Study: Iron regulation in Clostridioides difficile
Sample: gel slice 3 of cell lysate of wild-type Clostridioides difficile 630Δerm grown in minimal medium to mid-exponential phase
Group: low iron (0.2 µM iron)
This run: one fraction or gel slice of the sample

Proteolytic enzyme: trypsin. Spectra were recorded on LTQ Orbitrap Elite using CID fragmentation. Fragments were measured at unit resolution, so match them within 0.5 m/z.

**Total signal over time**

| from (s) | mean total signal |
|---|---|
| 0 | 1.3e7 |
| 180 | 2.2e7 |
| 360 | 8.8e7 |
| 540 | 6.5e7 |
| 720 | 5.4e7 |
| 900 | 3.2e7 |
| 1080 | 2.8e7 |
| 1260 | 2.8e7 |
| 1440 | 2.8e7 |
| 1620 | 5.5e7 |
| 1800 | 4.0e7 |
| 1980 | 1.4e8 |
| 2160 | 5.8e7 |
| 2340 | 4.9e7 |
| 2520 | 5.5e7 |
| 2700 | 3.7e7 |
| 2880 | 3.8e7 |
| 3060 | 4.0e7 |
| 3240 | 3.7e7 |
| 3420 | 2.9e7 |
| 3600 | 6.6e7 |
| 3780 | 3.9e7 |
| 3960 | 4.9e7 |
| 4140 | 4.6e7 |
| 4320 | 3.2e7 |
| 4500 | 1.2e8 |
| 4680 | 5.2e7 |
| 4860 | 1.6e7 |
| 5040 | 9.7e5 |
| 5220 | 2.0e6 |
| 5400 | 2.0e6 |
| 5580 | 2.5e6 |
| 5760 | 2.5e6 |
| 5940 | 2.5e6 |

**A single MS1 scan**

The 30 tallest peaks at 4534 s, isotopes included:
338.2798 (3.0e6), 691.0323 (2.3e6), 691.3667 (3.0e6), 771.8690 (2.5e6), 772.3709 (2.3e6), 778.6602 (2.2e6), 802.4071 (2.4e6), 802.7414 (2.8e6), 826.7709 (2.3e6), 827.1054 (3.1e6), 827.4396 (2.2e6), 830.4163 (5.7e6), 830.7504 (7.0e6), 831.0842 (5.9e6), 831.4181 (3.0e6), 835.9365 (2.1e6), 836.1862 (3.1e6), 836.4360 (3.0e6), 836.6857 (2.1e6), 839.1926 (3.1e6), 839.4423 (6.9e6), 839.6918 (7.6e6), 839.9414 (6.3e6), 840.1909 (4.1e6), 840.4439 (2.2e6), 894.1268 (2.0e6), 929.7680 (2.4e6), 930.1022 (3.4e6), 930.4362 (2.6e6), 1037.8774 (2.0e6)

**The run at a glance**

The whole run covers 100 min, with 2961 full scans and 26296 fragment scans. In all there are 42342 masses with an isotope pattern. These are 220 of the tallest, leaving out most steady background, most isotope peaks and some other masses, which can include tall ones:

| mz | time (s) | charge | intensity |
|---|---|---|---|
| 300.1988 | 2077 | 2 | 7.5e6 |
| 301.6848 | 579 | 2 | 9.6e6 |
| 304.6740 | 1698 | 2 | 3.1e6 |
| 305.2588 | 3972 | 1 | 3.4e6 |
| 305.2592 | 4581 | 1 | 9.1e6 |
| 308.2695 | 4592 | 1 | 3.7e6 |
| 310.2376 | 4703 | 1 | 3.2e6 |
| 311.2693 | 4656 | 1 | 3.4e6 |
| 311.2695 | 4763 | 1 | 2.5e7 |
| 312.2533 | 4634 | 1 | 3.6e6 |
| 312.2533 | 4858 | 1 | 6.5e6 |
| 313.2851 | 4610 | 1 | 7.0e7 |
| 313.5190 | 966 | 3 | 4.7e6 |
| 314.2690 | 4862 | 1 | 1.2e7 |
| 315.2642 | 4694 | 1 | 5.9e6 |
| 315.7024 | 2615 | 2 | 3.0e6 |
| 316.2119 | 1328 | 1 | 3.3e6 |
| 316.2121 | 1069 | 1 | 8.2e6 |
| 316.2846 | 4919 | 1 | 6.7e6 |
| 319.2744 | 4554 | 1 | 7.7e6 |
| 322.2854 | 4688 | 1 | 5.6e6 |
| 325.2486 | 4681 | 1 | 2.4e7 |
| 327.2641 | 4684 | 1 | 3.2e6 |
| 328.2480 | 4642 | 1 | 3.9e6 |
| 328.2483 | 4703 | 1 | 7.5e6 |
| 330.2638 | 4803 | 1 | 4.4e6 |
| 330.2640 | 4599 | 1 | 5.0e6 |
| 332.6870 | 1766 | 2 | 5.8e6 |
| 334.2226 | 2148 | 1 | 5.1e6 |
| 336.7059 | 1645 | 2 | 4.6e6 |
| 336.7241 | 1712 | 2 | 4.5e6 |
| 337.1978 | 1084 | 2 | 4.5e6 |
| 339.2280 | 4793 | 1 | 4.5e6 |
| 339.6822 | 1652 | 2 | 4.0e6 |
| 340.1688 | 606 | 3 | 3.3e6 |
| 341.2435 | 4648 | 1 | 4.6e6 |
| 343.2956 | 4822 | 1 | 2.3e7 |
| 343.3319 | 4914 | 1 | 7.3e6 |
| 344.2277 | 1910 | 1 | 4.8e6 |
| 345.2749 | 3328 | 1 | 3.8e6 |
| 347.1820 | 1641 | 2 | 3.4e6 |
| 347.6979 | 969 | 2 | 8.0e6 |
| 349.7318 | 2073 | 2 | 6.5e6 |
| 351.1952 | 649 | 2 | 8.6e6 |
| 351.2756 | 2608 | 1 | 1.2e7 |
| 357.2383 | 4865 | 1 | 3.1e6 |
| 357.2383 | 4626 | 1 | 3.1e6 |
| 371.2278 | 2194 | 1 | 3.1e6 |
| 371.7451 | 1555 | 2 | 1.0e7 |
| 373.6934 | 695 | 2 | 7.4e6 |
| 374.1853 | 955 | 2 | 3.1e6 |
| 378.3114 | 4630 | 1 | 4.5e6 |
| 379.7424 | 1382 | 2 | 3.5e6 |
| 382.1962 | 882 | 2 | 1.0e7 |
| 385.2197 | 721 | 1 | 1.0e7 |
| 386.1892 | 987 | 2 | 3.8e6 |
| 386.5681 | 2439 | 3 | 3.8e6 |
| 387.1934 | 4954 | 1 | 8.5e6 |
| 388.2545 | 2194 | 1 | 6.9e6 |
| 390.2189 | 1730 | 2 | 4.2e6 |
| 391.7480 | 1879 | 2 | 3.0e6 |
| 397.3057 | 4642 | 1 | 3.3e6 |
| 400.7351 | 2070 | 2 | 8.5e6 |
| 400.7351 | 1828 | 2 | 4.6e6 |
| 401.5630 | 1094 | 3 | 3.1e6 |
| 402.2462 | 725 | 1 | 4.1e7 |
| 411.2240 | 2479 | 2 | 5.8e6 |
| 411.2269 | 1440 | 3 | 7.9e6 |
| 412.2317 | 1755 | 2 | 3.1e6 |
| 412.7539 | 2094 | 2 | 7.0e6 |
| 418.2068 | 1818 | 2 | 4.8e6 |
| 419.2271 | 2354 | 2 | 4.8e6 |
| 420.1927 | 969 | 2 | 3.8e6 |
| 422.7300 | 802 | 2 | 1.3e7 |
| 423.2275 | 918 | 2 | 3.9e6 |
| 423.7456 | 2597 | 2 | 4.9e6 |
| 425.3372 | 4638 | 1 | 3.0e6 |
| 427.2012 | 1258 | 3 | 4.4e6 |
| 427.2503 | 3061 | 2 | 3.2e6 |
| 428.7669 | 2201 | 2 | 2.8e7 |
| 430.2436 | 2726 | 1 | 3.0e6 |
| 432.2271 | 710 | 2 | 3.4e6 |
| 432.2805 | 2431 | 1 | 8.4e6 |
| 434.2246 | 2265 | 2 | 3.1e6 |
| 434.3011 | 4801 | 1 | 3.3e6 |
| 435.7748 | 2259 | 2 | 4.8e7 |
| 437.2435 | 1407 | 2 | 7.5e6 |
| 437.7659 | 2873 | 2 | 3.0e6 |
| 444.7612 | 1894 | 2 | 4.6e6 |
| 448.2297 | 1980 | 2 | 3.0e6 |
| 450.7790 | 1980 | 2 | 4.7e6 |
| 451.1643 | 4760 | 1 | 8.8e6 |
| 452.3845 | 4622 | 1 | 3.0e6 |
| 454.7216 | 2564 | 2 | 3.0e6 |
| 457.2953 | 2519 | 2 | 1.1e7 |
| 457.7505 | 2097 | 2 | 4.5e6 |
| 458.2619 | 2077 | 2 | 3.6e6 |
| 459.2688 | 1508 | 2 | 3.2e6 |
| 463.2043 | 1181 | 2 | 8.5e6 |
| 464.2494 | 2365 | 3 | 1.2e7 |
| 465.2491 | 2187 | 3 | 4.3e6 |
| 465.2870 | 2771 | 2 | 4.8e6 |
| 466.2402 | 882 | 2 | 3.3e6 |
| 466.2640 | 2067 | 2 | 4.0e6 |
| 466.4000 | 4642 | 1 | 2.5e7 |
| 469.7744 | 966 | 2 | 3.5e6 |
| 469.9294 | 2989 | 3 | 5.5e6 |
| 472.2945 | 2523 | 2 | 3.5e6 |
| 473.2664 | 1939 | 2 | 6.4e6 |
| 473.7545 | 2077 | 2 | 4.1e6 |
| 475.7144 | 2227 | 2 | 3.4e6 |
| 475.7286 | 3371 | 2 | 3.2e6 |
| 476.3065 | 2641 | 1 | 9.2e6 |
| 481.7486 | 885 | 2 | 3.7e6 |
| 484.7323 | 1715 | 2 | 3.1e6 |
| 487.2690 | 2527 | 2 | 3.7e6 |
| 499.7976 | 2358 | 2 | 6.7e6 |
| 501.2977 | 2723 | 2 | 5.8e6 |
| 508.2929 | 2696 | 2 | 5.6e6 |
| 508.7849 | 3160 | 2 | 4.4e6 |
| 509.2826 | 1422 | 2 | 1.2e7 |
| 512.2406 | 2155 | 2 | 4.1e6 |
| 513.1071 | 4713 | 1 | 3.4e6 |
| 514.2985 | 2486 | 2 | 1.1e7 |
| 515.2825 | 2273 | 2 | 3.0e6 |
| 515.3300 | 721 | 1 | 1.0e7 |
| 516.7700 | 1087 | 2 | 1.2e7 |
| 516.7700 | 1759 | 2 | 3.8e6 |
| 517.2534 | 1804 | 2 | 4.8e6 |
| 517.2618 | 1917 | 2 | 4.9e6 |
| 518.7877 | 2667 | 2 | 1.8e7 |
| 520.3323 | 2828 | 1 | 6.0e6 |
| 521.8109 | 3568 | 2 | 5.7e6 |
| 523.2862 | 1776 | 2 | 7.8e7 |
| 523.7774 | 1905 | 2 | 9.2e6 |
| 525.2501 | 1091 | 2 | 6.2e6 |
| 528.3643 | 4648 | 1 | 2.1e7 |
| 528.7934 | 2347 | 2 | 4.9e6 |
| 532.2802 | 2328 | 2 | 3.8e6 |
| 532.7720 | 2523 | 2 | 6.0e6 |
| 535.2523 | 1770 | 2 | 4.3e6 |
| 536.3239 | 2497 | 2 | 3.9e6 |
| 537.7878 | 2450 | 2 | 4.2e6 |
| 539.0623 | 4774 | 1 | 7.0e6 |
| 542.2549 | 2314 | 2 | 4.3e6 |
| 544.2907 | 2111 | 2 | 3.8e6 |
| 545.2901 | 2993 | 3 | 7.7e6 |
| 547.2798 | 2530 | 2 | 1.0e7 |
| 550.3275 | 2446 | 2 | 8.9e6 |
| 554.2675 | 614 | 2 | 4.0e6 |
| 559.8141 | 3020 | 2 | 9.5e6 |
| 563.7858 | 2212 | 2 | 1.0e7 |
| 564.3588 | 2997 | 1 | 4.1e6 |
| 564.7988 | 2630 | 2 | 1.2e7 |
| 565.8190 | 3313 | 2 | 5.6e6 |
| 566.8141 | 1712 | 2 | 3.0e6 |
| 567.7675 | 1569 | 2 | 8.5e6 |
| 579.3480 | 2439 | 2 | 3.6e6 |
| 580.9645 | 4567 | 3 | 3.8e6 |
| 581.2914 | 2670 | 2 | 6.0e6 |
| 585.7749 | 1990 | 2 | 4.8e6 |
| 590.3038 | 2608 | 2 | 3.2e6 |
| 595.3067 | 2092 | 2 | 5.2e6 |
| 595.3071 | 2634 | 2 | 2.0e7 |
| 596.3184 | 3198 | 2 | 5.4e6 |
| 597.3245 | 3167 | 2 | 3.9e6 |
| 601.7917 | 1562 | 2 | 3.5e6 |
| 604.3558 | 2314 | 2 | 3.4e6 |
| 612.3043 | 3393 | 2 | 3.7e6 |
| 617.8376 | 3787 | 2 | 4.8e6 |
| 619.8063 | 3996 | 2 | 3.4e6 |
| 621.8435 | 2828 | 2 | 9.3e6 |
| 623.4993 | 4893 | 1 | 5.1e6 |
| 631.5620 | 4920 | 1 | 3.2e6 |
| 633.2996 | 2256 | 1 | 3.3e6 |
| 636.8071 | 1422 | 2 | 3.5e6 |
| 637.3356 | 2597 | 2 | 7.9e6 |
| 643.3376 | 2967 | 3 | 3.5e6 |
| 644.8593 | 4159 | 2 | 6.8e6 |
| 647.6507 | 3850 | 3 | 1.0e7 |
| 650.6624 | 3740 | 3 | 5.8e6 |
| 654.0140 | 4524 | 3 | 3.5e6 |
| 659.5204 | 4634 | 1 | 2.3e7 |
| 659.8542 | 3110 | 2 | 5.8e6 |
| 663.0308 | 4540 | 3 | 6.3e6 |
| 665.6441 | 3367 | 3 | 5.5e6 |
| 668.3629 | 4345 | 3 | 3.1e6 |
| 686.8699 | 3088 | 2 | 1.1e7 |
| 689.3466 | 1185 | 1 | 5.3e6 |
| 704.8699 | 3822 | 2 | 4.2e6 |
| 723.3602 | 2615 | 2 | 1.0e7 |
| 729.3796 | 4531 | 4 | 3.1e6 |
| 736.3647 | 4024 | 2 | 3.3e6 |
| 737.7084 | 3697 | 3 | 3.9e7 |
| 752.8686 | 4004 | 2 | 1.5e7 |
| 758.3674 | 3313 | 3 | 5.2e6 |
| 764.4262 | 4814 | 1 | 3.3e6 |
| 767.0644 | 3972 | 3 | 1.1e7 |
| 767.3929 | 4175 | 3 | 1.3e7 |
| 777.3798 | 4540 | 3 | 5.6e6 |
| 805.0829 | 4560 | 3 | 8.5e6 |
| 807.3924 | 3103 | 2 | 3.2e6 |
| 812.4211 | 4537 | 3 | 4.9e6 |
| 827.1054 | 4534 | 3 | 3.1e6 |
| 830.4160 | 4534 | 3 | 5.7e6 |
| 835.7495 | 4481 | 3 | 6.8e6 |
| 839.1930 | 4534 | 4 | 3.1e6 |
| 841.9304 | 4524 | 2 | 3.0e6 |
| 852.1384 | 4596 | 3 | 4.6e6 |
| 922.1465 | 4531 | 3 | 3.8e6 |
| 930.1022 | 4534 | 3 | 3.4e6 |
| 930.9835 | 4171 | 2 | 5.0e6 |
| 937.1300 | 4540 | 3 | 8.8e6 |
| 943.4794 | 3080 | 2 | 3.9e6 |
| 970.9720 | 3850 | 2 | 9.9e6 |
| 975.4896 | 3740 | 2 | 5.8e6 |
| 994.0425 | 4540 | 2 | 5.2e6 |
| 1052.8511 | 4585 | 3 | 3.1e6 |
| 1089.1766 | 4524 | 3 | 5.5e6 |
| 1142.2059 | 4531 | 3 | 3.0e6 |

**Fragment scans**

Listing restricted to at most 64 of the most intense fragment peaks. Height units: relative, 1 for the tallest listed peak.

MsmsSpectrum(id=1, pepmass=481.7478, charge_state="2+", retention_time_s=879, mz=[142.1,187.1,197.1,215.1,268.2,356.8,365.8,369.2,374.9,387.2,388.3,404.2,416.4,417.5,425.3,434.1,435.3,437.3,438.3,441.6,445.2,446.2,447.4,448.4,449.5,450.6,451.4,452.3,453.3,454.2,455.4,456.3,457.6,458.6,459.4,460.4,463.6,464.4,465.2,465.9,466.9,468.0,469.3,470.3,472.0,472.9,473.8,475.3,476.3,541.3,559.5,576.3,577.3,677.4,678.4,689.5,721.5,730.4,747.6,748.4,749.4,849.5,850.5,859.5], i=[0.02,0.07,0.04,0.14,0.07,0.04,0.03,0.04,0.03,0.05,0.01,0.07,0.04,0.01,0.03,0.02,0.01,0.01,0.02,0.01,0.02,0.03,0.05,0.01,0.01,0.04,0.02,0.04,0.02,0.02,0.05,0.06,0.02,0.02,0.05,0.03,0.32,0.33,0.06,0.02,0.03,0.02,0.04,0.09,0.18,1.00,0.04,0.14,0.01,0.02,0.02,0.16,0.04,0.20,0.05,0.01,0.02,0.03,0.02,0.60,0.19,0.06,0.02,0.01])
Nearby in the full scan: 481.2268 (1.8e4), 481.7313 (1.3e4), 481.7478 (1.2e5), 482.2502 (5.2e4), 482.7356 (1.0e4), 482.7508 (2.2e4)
Peak labels: 404.2 y3, 475.3 y4, 576.3 y5, 677.4 y6, 748.4 y7, 374.9 y7^2, 849.5 y8, 425.3 y8^2, 215.1 b2, 730.4 y7-H2O, 197.1 b2-H2O, 268.2 b3-H2O, 369.2 b4-H2O, 470.3 b5-H2O, 541.3 b6-H2O, 187.1 a2, 472.9 parent-H2O^2, 476.3 y4 13C, 577.3 y5 13C, 678.4 y6 13C, 749.4 y7 13C, 850.5 y8 13C
Putative peptide: ITATTANDR (prob. 99%)

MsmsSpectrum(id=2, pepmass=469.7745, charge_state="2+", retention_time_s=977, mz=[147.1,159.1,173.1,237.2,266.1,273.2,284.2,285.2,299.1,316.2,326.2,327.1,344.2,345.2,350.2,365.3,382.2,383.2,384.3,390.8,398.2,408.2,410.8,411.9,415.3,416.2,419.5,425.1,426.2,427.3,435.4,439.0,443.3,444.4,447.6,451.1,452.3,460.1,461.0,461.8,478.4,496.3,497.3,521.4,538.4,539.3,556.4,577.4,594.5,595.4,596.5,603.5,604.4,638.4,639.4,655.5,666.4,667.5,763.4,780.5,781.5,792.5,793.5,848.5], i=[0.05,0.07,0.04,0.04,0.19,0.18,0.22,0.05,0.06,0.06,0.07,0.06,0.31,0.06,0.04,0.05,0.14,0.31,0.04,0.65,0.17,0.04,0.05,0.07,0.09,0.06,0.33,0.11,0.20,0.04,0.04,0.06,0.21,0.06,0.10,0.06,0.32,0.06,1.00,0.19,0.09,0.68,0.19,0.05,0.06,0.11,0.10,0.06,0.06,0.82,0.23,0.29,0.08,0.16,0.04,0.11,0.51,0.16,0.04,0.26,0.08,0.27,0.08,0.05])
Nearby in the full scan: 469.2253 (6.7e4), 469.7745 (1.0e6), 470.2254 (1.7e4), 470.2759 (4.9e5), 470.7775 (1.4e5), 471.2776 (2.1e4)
Peak labels: 147.1 y1, 284.2 y2, 383.2 y3, 496.3 y4, 595.4 y5, 666.4 y6, 780.5 y7, 390.8 y7^2, 419.5 y8^2, 159.1 b2, 273.2 b3, 344.2 b4, 443.3 b5, 556.4 b6, 655.5 b7, 792.5 b8, 266.1 y2-H2O, 365.3 y3-H2O, 478.4 y4-H2O, 577.4 y5-H2O, 763.4 y7-NH3, 326.2 b4-H2O, 426.2 b5-NH3, 538.4 b6-H2O, 539.3 b6-NH3, 638.4 b7-NH3, 316.2 a4, 461.0 parent-H2O^2, 384.3 y3 13C, 427.3 b5-NH3 13C, 444.4 b5 13C, 497.3 y4 13C, 596.5 y5 13C, 639.4 b7-NH3 13C, 667.5 y6 13C, 781.5 y7 13C, 793.5 b8 13C
Putative peptide: TGNAVLVHK (prob. 99%)

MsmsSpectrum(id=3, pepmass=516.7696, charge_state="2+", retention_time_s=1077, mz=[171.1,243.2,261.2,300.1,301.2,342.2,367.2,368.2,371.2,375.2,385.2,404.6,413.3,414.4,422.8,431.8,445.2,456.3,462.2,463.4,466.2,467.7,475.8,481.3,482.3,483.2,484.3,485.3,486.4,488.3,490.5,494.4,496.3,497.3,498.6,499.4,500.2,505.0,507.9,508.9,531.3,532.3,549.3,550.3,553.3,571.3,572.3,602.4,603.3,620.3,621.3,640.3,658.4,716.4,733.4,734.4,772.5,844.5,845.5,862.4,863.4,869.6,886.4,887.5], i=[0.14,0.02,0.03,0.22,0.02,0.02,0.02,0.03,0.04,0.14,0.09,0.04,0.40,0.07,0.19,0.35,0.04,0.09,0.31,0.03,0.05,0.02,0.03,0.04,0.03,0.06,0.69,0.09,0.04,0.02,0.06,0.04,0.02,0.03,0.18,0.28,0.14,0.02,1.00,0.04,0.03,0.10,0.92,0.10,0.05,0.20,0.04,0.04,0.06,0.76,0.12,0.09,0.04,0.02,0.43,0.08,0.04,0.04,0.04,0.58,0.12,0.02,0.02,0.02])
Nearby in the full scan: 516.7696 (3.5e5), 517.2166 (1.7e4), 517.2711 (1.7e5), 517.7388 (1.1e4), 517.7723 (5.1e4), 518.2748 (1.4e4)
Peak labels: 261.2 y2, 375.2 y3, 462.2 y4, 549.3 y5, 620.3 y6, 733.4 y7, 367.2 y7^2, 862.4 y8, 431.8 y8^2, 481.3 y9^2, 171.1 b2, 300.1 b3, 413.3 b4, 484.3 b5, 571.3 b6, 658.4 b7, 772.5 b8, 886.4 b9, 243.2 y2-H2O, 445.2 y4-NH3, 531.3 y5-H2O, 532.3 y5-NH3, 602.4 y6-H2O, 603.3 y6-NH3, 716.4 y7-NH3, 844.5 y8-H2O, 422.8 y8-H2O^2, 466.2 b5-H2O, 553.3 b6-H2O, 640.3 b7-H2O, 385.2 a4, 456.3 a5, 507.9 parent-H2O^2, 414.4 b4 13C, 463.4 y4 13C, 485.3 b5 13C, 550.3 y5 13C, 572.3 b6 13C, 621.3 y6 13C, 734.4 y7 13C, 863.4 y8 13C
Putative peptide: AVELASSNNK (prob. 99%)

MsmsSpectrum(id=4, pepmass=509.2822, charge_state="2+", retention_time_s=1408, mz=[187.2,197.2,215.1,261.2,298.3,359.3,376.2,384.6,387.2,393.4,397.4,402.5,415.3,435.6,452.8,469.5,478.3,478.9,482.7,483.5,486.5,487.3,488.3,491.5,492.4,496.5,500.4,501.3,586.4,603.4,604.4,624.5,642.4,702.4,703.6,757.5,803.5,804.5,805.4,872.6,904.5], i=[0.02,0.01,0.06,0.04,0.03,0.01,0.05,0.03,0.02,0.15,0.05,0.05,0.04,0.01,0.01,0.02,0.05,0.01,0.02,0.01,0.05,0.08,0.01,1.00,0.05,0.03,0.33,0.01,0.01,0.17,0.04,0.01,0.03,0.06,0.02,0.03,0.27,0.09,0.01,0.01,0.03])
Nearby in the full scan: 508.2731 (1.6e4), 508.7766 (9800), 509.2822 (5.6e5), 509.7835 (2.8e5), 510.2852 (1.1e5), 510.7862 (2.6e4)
Peak labels: 261.2 y2, 376.2 y3, 603.4 y5, 702.4 y6, 803.5 y7, 402.5 y7^2, 904.5 y8, 215.1 b2, 415.3 b4, 642.4 b6, 757.5 b7, 487.3 y4-NH3, 393.4 y7-H2O^2, 197.2 b2-H2O, 298.3 b3-H2O, 397.4 b4-H2O, 496.5 b5-H2O, 187.2 a2, 500.4 parent-H2O^2, 488.3 y4-NH3 13C, 604.4 y5 13C, 703.6 y6 13C, 804.5 y7 13C
Putative peptide: LTTVVQDNK (prob. 99%)

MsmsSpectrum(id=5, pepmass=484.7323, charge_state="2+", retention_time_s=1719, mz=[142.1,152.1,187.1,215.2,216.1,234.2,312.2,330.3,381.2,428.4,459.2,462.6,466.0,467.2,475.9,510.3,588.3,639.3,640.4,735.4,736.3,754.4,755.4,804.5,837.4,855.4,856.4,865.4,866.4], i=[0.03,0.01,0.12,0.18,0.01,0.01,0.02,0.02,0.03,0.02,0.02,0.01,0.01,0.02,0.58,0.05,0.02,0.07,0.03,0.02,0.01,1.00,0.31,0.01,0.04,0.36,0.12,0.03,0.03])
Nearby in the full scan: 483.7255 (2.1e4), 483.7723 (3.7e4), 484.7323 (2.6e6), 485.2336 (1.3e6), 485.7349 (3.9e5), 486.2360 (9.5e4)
Peak labels: 234.2 y2, 381.2 y3, 510.3 y4, 639.3 y5, 754.4 y6, 855.4 y7, 215.2 b2, 459.2 b4, 588.3 b5, 735.4 b6, 837.4 y7-H2O, 312.2 b3-H2O, 187.1 a2, 475.9 parent-H2O^2, 640.4 y5 13C, 755.4 y6 13C, 856.4 y7 13C
Putative peptide: ITDEEFSK (prob. 99%)

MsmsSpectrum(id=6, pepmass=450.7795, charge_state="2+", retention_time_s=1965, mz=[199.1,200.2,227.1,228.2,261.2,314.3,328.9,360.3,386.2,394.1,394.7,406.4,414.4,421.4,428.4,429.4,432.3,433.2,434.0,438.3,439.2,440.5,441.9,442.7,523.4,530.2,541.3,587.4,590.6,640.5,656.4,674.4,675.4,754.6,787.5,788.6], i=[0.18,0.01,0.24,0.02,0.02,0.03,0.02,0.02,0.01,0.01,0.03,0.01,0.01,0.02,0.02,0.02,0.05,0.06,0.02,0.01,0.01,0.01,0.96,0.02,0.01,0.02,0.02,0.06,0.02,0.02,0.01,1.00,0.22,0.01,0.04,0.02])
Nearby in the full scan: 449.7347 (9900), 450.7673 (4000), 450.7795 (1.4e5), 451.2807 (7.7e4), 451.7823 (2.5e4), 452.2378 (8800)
Peak labels: 261.2 y2, 530.2 y5, 587.4 y6, 674.4 y7, 787.5 y8, 227.1 b2, 314.3 b3, 428.4 b5, 199.1 a2, 441.9 parent-H2O^2, 675.4 y7 13C, 788.6 y8 13C
Putative peptide: ILSGGIVNK (prob. 99%)

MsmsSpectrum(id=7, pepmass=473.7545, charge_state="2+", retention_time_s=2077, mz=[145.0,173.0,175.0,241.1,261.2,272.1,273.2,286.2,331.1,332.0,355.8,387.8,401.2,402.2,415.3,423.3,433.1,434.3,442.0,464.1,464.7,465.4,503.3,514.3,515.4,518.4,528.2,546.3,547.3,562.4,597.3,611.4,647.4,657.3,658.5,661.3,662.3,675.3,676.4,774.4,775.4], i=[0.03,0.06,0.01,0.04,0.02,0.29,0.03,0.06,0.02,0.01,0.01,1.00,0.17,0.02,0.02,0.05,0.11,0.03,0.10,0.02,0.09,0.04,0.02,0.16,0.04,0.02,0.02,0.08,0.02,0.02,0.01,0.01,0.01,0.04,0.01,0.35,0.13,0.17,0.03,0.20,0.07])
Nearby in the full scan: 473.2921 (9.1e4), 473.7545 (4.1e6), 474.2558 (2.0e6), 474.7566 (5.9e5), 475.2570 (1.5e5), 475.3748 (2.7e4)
Peak labels: 272.1 y2, 401.2 y3, 514.3 y4, 661.3 y5, 774.4 y6, 387.8 y6^2, 423.3 y7^2, 173.0 b2, 286.2 b3, 433.1 b4, 546.3 b5, 675.3 b6, 528.2 b5-H2O, 657.3 b6-H2O, 145.0 a2, 464.7 parent-H2O^2, 402.2 y3 13C, 434.3 b4 13C, 515.4 y4 13C, 547.3 b5 13C, 658.5 b6-H2O 13C, 662.3 y5 13C, 676.4 b6 13C, 775.4 y6 13C
Putative peptide: TAIM[Oxidation]LEPR (prob. 99%)

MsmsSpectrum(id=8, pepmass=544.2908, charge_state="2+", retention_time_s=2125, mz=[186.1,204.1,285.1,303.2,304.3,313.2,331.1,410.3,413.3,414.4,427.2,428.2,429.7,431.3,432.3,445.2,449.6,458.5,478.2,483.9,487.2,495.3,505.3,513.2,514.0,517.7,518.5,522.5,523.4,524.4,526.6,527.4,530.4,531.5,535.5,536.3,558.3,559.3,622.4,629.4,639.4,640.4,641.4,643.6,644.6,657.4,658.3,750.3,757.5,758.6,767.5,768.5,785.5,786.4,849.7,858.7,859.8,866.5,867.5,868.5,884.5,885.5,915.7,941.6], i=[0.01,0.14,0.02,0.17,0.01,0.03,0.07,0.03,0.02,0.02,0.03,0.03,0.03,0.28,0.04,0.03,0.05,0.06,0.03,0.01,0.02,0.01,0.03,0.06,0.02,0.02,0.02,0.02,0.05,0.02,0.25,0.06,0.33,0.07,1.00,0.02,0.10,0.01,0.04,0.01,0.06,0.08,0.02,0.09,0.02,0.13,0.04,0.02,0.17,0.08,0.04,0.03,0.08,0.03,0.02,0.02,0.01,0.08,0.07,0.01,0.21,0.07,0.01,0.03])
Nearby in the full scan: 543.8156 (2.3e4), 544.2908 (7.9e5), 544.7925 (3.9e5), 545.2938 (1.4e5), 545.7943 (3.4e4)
Peak labels: 204.1 y2, 303.2 y3, 431.3 y4, 530.4 y5, 643.6 y6, 757.5 y7, 858.7 y8, 458.5 y9^2, 331.1 b4, 445.2 b5, 558.3 b6, 657.4 b7, 785.5 b8, 884.5 b9, 941.6 b10, 414.4 y4-NH3, 313.2 b4-H2O, 427.2 b5-H2O, 428.2 b5-NH3, 639.4 b7-H2O, 640.4 b7-NH3, 767.5 b8-H2O, 866.5 b9-H2O, 535.5 parent-H2O^2, 432.3 y4 13C, 531.5 y5 13C, 559.3 b6 13C, 641.4 b7-NH3 13C, 644.6 y6 13C, 658.3 b7 13C, 758.6 y7 13C, 786.4 b8 13C, 859.8 y8 13C, 885.5 b9 13C
Putative peptide: DGGTNLVQVGK (prob. 99%)

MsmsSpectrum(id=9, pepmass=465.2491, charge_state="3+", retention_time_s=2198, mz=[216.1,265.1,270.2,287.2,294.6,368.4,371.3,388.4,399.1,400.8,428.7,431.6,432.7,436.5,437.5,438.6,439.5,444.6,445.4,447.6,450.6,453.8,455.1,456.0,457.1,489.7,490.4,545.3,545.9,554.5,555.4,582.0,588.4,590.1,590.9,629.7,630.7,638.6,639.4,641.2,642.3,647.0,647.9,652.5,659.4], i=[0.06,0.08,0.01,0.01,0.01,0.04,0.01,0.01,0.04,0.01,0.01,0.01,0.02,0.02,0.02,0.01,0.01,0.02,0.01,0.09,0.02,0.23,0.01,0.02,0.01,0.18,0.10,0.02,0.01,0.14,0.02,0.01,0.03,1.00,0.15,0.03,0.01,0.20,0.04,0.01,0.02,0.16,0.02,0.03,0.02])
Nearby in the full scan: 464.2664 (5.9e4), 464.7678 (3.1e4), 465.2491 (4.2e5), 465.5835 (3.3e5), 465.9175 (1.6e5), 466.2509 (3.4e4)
Peak labels: 588.4 y5, 368.4 y6^2, 432.7 y7^2, 489.7 y8^2, 554.5 y9^2, 590.1 y10^2, 647.0 y11^2, 216.1 b2, 545.3 y9-H2O^2, 642.3 b6-NH3
Putative peptide: TNAENEFVTIKK (prob. 99%)

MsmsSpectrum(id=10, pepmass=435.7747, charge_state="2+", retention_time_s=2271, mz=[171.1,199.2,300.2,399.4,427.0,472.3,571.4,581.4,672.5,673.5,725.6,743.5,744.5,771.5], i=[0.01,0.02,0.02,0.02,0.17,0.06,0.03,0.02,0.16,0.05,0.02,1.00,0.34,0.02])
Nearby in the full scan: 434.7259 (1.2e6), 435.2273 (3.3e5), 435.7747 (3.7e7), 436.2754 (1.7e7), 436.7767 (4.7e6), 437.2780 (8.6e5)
Peak labels: 472.3 y4, 300.2 b3, 399.4 b4, 581.4 b6-H2O, 427.0 parent-H2O^2
Putative peptide: LVSVSLPR (prob. 90%)

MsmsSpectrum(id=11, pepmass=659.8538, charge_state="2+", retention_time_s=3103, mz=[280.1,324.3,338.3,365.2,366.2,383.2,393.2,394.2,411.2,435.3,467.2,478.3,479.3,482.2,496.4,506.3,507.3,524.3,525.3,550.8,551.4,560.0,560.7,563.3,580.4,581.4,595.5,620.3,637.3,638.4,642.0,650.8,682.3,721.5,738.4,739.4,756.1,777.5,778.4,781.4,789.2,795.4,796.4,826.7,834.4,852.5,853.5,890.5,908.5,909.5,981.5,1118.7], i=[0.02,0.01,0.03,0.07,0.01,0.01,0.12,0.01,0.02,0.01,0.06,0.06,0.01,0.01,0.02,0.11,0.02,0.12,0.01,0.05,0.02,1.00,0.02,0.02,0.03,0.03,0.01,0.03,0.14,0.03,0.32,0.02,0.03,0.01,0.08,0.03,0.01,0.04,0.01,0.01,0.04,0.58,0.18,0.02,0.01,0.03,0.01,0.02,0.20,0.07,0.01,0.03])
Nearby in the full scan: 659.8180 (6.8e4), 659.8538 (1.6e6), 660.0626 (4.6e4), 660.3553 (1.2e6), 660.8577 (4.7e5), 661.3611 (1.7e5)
Peak labels: 338.3 y2, 467.2 y3, 580.4 y4, 637.3 y5, 738.4 y6, 795.4 y7, 908.5 y8, 1118.7 y10, 560.0 y10^2, 411.2 b4, 524.3 b5, 581.4 b6, 682.3 b7, 852.5 b9, 981.5 b10, 620.3 y5-NH3, 777.5 y7-H2O, 550.8 y10-H2O^2, 280.1 b3-H2O, 393.2 b4-H2O, 506.3 b5-H2O, 650.8 parent-H2O^2, 394.2 b4-H2O 13C, 507.3 b5-H2O 13C, 525.3 b5 13C, 638.4 y5 13C, 796.4 y7 13C, 853.5 b9 13C, 909.5 y8 13C
Putative peptide: EAPIIGTGIEYR (prob. 99%)

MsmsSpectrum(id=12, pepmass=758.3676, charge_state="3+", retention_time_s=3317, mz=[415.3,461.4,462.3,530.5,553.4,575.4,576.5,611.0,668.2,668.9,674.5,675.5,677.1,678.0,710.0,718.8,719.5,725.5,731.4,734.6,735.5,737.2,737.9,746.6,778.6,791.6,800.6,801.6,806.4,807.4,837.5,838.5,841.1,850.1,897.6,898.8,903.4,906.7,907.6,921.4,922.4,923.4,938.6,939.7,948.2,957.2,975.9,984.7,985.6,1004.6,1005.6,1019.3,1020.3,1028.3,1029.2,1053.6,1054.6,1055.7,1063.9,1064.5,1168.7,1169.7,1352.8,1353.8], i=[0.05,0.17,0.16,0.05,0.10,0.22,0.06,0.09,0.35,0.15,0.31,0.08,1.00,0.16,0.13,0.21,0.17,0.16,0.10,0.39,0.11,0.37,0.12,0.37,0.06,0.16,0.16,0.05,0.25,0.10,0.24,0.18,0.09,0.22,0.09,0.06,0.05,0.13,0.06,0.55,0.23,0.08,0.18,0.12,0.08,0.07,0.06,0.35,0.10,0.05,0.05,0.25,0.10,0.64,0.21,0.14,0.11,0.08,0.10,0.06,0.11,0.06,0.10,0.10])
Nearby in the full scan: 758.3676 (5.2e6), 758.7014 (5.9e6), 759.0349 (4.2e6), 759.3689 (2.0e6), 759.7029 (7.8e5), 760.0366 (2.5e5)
Peak labels: 462.3 y4, 575.4 y5, 674.5 y6, 837.5 y7, 938.6 y8, 1053.6 y9, 1168.7 y10, 1352.8 y12, 677.1 y12^2, 734.6 y13^2, 984.7 y18^2, 1028.3 y19^2, 806.4 b8, 921.4 b9, 461.4 b9^2, 553.4 b11^2, 611.0 b12^2, 668.2 b13^2, 718.8 b14^2, 800.6 b15^2, 850.1 b16^2, 906.7 b17^2, 957.2 b18^2, 725.5 y13-H2O^2, 903.4 b9-H2O, 791.6 b15-H2O^2, 841.1 b16-H2O^2, 897.6 b17-H2O^2, 1004.6 b19-H2O^2, 1063.9 y20^2 or b20^2, 576.5 y5 13C, 675.5 y6 13C, 807.4 b8 13C, 922.4 b9 13C, 939.7 y8 13C, 1054.6 y9 13C, 1169.7 y10 13C, 1353.8 y12 13C
Putative peptide: M[Oxidation]ASGDKTVDPSDDTYVLTLTK (prob. 99%)

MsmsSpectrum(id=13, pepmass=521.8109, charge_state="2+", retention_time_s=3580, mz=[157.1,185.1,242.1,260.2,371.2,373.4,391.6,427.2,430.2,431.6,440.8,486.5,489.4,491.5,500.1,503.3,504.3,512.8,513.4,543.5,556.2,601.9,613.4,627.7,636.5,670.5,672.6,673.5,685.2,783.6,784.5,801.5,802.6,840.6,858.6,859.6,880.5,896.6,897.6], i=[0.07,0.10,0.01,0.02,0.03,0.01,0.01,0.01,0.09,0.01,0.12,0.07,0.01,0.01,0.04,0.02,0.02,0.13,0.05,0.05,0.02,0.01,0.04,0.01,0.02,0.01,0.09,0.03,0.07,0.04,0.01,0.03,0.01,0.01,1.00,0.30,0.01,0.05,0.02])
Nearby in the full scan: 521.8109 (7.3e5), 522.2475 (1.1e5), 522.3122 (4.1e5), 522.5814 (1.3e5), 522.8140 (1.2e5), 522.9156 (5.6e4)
Peak labels: 543.5 y5, 672.6 y6, 801.5 y7, 858.6 y8, 486.5 y9^2, 185.1 b2, 371.2 b4, 500.1 b5, 613.4 b6, 896.6 b9, 157.1 a2, 430.2 y4 or y8^2, 512.8 parent-H2O^2, 673.5 y6 13C, 802.6 y7 13C, 859.6 y8 13C, 897.6 b9 13C
Putative peptide: AIGEELGLLK (prob. 99%)

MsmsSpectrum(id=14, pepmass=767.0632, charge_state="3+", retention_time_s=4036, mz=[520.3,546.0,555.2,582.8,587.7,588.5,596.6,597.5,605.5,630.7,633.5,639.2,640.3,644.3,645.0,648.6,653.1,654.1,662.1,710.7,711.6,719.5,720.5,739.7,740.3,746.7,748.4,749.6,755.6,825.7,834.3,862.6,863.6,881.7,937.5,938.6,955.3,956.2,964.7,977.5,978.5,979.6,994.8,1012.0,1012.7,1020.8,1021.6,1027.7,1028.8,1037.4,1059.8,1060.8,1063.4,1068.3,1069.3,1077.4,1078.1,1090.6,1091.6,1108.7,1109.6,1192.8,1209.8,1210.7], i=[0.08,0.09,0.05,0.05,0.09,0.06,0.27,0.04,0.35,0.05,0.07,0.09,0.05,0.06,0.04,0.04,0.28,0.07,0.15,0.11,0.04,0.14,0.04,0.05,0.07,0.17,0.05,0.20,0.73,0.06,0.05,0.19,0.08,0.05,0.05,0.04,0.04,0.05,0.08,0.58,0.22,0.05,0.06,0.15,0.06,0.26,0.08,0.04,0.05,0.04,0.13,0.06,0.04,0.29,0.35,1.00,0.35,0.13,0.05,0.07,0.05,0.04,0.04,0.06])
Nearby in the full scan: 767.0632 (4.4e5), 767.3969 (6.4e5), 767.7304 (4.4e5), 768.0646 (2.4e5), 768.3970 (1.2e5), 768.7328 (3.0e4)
Peak labels: 520.3 y4, 633.5 y5, 748.4 y6, 862.6 y7, 977.5 y8, 1090.6 y9, 937.5 b8, 1108.7 b10, 605.5 b11^2, 662.1 b12^2, 719.5 b13^2, 1020.8 b18^2, 1077.4 b19^2, 1068.3 b19-H2O^2, 546.0 y9^2 or b10-H2O^2, 596.6 y10^2 or b11-H2O^2, 653.1 b12-H2O^2 or y11^2, 710.7 b13-H2O^2 or b13-NH3^2, 863.6 y7 13C, 938.6 b8 13C, 978.5 y8 13C, 1091.6 y9 13C, 1109.6 b10 13C
Putative peptide: IITHPNFNGNTLDNDIM[Oxidation]LIK (prob. 99%)

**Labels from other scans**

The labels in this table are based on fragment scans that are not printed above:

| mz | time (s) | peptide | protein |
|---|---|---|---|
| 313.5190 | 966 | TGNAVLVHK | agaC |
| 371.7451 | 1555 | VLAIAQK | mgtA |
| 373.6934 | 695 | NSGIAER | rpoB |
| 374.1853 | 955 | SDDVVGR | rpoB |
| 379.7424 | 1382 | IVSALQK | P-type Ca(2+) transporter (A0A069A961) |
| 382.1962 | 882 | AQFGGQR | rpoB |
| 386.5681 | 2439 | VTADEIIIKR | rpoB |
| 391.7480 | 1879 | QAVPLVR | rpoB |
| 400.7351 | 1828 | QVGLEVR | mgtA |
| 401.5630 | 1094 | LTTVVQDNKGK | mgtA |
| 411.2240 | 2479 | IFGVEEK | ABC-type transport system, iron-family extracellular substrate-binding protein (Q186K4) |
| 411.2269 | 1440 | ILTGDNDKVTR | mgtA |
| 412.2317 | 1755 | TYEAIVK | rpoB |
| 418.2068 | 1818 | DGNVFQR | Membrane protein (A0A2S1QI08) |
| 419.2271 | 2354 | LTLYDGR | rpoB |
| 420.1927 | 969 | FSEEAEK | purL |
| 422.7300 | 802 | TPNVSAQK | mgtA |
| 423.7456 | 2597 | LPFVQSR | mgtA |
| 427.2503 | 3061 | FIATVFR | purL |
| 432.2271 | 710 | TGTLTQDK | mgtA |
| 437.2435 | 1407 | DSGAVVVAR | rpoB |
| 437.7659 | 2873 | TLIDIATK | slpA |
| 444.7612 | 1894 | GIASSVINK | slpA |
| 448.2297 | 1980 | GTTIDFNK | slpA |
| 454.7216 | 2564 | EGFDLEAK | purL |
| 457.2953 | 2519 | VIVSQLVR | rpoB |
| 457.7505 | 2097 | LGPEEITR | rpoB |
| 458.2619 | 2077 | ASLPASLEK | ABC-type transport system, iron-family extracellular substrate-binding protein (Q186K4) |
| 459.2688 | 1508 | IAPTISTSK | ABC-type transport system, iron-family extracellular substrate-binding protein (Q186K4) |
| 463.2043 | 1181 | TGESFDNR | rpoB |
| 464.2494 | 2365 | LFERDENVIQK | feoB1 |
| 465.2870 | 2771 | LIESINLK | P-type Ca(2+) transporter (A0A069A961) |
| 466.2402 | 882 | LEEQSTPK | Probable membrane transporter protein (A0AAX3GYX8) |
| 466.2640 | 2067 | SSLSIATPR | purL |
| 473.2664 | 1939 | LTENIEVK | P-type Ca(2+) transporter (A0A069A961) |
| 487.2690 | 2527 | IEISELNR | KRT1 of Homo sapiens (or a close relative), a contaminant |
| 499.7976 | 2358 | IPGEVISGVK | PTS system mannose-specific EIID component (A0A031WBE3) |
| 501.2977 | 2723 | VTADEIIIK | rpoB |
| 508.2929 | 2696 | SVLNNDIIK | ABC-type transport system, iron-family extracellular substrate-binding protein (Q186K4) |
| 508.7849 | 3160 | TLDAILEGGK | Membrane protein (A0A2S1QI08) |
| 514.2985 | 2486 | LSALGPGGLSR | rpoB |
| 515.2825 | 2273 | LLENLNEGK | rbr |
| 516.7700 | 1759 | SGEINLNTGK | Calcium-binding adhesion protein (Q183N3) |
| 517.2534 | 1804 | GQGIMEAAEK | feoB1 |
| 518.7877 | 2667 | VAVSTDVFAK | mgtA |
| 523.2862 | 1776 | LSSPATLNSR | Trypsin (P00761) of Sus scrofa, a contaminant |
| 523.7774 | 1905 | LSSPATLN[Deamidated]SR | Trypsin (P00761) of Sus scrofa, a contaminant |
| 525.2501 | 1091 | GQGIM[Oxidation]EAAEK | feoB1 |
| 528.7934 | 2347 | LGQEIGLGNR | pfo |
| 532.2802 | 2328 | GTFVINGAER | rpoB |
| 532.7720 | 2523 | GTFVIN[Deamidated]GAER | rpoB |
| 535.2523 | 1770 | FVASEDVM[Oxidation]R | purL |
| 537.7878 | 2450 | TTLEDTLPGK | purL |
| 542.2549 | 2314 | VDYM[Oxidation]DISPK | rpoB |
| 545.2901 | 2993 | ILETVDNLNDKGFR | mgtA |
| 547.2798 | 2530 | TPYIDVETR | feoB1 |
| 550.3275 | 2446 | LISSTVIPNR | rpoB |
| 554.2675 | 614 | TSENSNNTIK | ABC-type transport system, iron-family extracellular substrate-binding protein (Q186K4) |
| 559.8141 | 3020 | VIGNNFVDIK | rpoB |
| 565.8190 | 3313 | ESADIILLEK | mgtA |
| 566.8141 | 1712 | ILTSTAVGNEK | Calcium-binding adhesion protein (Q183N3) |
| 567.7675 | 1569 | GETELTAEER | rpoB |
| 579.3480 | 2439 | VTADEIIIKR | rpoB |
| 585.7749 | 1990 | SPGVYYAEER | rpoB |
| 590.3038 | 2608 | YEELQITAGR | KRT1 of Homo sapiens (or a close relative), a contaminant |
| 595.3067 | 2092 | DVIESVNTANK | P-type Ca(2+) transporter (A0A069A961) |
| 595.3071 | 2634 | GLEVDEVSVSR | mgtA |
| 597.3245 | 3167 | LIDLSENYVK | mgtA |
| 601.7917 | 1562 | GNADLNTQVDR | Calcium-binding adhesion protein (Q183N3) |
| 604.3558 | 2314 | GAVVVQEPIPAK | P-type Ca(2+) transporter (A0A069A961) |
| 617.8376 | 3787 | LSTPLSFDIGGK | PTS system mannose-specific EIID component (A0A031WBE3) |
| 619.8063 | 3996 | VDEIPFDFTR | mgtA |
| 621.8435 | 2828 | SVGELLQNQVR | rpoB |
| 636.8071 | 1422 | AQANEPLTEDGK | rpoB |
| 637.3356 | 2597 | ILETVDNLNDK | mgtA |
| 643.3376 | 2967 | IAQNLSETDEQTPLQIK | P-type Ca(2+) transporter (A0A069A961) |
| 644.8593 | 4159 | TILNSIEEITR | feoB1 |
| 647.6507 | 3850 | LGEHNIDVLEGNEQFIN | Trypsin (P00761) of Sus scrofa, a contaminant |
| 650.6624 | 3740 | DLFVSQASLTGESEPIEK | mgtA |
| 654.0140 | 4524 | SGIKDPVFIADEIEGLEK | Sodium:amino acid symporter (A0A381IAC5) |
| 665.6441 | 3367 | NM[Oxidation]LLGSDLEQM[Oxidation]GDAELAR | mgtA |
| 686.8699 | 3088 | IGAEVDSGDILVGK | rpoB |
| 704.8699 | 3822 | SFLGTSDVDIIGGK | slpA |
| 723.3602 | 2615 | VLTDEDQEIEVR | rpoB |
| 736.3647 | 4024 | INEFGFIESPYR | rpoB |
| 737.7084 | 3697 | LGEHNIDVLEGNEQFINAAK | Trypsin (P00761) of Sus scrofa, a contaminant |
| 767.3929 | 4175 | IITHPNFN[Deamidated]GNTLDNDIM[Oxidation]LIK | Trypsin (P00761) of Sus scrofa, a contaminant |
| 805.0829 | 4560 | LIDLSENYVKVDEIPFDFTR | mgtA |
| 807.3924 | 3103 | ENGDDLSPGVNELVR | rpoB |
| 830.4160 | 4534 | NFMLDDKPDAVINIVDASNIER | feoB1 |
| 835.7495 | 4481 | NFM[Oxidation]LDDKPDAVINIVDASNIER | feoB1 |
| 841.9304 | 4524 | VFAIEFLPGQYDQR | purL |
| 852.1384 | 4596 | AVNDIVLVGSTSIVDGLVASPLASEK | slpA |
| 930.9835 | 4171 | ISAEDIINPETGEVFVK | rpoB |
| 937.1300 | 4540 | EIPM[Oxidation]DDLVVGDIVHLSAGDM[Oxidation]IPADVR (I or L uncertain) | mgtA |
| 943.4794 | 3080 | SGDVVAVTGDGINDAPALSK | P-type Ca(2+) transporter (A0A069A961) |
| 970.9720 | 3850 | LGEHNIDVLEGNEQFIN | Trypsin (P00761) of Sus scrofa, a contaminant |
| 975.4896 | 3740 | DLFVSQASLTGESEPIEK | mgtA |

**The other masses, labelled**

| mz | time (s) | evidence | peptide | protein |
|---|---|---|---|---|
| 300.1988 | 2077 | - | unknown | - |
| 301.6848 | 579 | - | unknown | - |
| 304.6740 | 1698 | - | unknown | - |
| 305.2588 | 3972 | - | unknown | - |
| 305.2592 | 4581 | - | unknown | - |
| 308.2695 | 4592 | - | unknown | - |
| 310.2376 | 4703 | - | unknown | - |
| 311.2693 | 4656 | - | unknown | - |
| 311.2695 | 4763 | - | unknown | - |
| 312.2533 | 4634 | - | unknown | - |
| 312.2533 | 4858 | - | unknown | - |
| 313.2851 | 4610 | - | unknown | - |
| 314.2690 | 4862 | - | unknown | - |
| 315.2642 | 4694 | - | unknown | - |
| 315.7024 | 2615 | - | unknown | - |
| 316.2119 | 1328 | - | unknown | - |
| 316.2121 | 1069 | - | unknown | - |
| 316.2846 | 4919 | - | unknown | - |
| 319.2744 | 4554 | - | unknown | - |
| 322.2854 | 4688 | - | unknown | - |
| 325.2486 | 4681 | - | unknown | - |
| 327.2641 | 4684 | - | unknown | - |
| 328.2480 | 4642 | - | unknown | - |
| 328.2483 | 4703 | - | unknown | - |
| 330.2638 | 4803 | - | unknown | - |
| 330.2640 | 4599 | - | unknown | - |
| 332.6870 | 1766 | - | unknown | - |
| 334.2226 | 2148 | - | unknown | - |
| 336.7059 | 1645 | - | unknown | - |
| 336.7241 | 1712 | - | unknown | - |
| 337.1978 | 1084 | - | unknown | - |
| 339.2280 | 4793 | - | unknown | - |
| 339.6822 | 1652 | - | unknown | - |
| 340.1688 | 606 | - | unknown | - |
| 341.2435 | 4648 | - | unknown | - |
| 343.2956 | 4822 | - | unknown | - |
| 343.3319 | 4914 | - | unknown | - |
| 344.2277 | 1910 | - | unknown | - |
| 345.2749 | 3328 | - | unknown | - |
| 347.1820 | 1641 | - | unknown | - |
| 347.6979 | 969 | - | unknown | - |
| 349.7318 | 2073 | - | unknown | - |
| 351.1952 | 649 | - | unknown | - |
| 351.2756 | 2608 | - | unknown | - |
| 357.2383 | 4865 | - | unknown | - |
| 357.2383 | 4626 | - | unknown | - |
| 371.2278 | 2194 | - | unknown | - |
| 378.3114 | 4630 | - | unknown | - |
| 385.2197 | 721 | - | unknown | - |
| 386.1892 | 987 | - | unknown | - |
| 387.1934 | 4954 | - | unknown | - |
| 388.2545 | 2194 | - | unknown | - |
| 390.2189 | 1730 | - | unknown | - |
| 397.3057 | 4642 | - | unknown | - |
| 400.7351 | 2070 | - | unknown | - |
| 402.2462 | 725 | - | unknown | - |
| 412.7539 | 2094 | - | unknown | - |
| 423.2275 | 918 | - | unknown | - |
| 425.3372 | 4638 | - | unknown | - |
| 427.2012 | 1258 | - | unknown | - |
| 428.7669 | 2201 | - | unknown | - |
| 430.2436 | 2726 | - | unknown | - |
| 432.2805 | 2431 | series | likely an ethoxylated polymer, one of a series 44.026 Da apart in neutral mass | - |
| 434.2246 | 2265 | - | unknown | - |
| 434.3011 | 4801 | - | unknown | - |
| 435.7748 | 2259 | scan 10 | LVSVSLPR | rplE |
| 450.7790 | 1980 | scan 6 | ILSGGIVNK | PTS system mannose-specific EIID component (A0A031WBE3) |
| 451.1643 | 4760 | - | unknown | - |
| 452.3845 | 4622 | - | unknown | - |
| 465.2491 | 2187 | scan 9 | TNAENEFVTIKK | KRT1 of Homo sapiens (or a close relative), a contaminant |
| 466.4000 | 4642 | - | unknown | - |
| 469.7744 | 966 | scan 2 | TGNAVLVHK | agaC |
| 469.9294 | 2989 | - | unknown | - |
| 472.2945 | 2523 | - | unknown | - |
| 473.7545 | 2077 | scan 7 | TAIM[Oxidation]LEPR | Proline racemase (A8DEZ8) |
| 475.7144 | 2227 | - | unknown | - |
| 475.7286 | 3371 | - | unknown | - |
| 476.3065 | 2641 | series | likely an ethoxylated polymer, one of a series 44.026 Da apart in neutral mass | - |
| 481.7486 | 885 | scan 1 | ITATTANDR | Calcium-binding adhesion protein (Q183N3) |
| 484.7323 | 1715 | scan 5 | ITDEEFSK | purL |
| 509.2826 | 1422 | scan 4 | LTTVVQDNK | mgtA |
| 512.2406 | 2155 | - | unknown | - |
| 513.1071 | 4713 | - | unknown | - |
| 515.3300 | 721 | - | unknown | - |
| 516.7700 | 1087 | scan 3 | AVELASSNNK | feoB1 |
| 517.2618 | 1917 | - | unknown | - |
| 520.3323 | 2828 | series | likely an ethoxylated polymer, one of a series 44.026 Da apart in neutral mass | - |
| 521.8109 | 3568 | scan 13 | AIGEELGLLK | P-type Ca(2+) transporter (A0A069A961) |
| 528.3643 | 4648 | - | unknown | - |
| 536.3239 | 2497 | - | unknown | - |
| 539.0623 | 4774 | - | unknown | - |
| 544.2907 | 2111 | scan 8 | DGGTNLVQVGK | slpA |
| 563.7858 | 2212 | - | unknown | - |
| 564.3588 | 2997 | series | likely an ethoxylated polymer, one of a series 44.026 Da apart in neutral mass | - |
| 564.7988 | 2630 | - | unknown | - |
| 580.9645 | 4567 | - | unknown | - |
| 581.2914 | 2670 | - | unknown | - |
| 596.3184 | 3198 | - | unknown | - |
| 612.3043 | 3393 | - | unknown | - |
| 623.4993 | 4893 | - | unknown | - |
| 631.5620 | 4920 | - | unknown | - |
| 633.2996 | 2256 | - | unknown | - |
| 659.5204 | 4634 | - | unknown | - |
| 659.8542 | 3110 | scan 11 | EAPIIGTGIEYR | rpoB |
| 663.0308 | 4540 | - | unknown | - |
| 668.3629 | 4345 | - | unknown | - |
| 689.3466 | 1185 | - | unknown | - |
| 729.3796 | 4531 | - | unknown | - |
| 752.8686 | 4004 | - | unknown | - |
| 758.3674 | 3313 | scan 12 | M[Oxidation]ASGDKTVDPSDDTYVLTLTK | cwpV |
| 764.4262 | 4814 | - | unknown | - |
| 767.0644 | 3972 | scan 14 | IITHPNFNGNTLDNDIM[Oxidation]LIK | Trypsin (P00761) of Sus scrofa, a contaminant |
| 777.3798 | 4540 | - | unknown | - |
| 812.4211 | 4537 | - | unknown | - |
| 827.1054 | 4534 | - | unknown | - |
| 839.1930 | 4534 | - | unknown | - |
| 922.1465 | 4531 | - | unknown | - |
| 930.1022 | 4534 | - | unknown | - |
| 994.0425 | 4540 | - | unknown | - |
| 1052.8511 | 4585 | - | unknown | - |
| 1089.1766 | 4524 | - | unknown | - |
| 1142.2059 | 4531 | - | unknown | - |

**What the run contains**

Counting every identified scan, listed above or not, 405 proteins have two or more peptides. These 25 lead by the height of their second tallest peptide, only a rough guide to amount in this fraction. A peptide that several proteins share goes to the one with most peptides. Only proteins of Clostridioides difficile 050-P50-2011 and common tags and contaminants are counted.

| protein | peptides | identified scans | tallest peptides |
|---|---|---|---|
| Trypsin (P00761, Sus scrofa), a common contaminant | 24 | 185 | 1.4e8 7.8e7 3.9e7 |
| Magnesium-transporting ATPase, P-type 1 (mgtA, Q180M0) | 63 | 359 | 2.0e7 1.8e7 1.3e7 |
| Ferrous iron transport protein B (feoB1, Q18BZ8) | 44 | 133 | 1.2e7 1.2e7 1.0e7 |
| DNA-directed RNA polymerase subunit beta (rpoB, Q18CF1) | 87 | 397 | 1.2e7 1.1e7 1.1e7 |
| P-type Ca(2+) transporter (BN1095_260025, A0A069A961) | 51 | 159 | 6.4e6 5.7e6 5.2e6 |
| ABC-type transport system, iron-family extracellular substrate-binding protein (CD630_16500, Q186K4) | 34 | 95 | 5.8e6 5.6e6 4.0e6 |
| Keratin, type II cytoskeletal 1 (KRT1, P04264, Homo sapiens), a common contaminant | 59 | 129 | 5.2e6 5.2e6 4.3e6 |
| PTS system mannose-specific EIID component (manZ_5, A0A031WBE3) | 11 | 24 | 6.7e6 4.8e6 4.7e6 |
| Precursor of the S-layer proteins (slpA, Q183M8) | 69 | 220 | 4.6e6 4.6e6 4.2e6 |
| Membrane protein (KRM00_003069, A0A2S1QI08) | 13 | 21 | 4.8e6 4.4e6 1.6e6 |
| Phosphoribosylformylglycinamidine synthase (purL, Q18CW3) | 95 | 269 | 4.6e6 4.3e6 4.2e6 |
| Calcium-binding adhesion protein (CD630_27970, Q183N3) | 116 | 300 | 3.8e6 3.7e6 3.5e6 |
| Pyruvate:ferredoxin oxidoreductase (pfo, Q183B6) | 52 | 138 | 4.9e6 2.9e6 2.5e6 |
| DUF4132 domain-containing protein (CD630_03400, Q18D80) | 86 | 177 | 2.7e6 2.5e6 2.5e6 |
| K/Mg/Cd/Cu/Zn/Na/Ca/Na/H-transporting P-type ATPase (CD630_03130, Q18D50) | 52 | 124 | 2.6e6 2.5e6 2.4e6 |
| Hemagglutinin/adhesin cwpV (cwpV, Q188W0) | 62 | 205 | 5.2e6 2.4e6 1.7e6 |
| ATP-dependent zinc metalloprotease FtsH (ftsH_3, A0A160X5H7) | 43 | 102 | 2.9e6 2.4e6 2.1e6 |
| Penicillin-binding protein 1A (BN1095_480013, A0A069A6Z7) | 45 | 118 | 2.8e6 2.2e6 2.0e6 |
| Efflux RND transporter periplasmic adaptor subunit (KRQ00_002861, A0A9P3TYS7) | 24 | 63 | 2.6e6 2.2e6 1.1e6 |
| Pyruvate carboxylase (pycA, Q18CA4) | 64 | 145 | 2.5e6 1.9e6 1.7e6 |
| Large ribosomal subunit protein bL28 (rpmB, Q182Q0) | 3 | 4 | 2.4e6 1.9e6 1.6e6 |
| Sporulation protein (CD630_27170, Q183F0) | 79 | 173 | 1.9e6 1.8e6 1.5e6 |
| Keratin, type I cytoskeletal 10 (KRT10, P13645, Homo sapiens), a common contaminant | 46 | 84 | 1.8e6 1.8e6 1.5e6 |
| ABC transporter sugar-family permease (SAMEA1402399_01979, A0AB74QH70) | 6 | 12 | 2.8e6 1.8e6 1.6e6 |
| Keratin, type I cytoskeletal 9 (KRT9, P35527, Homo sapiens), a common contaminant | 29 | 84 | 2.4e6 1.6e6 1.6e6 |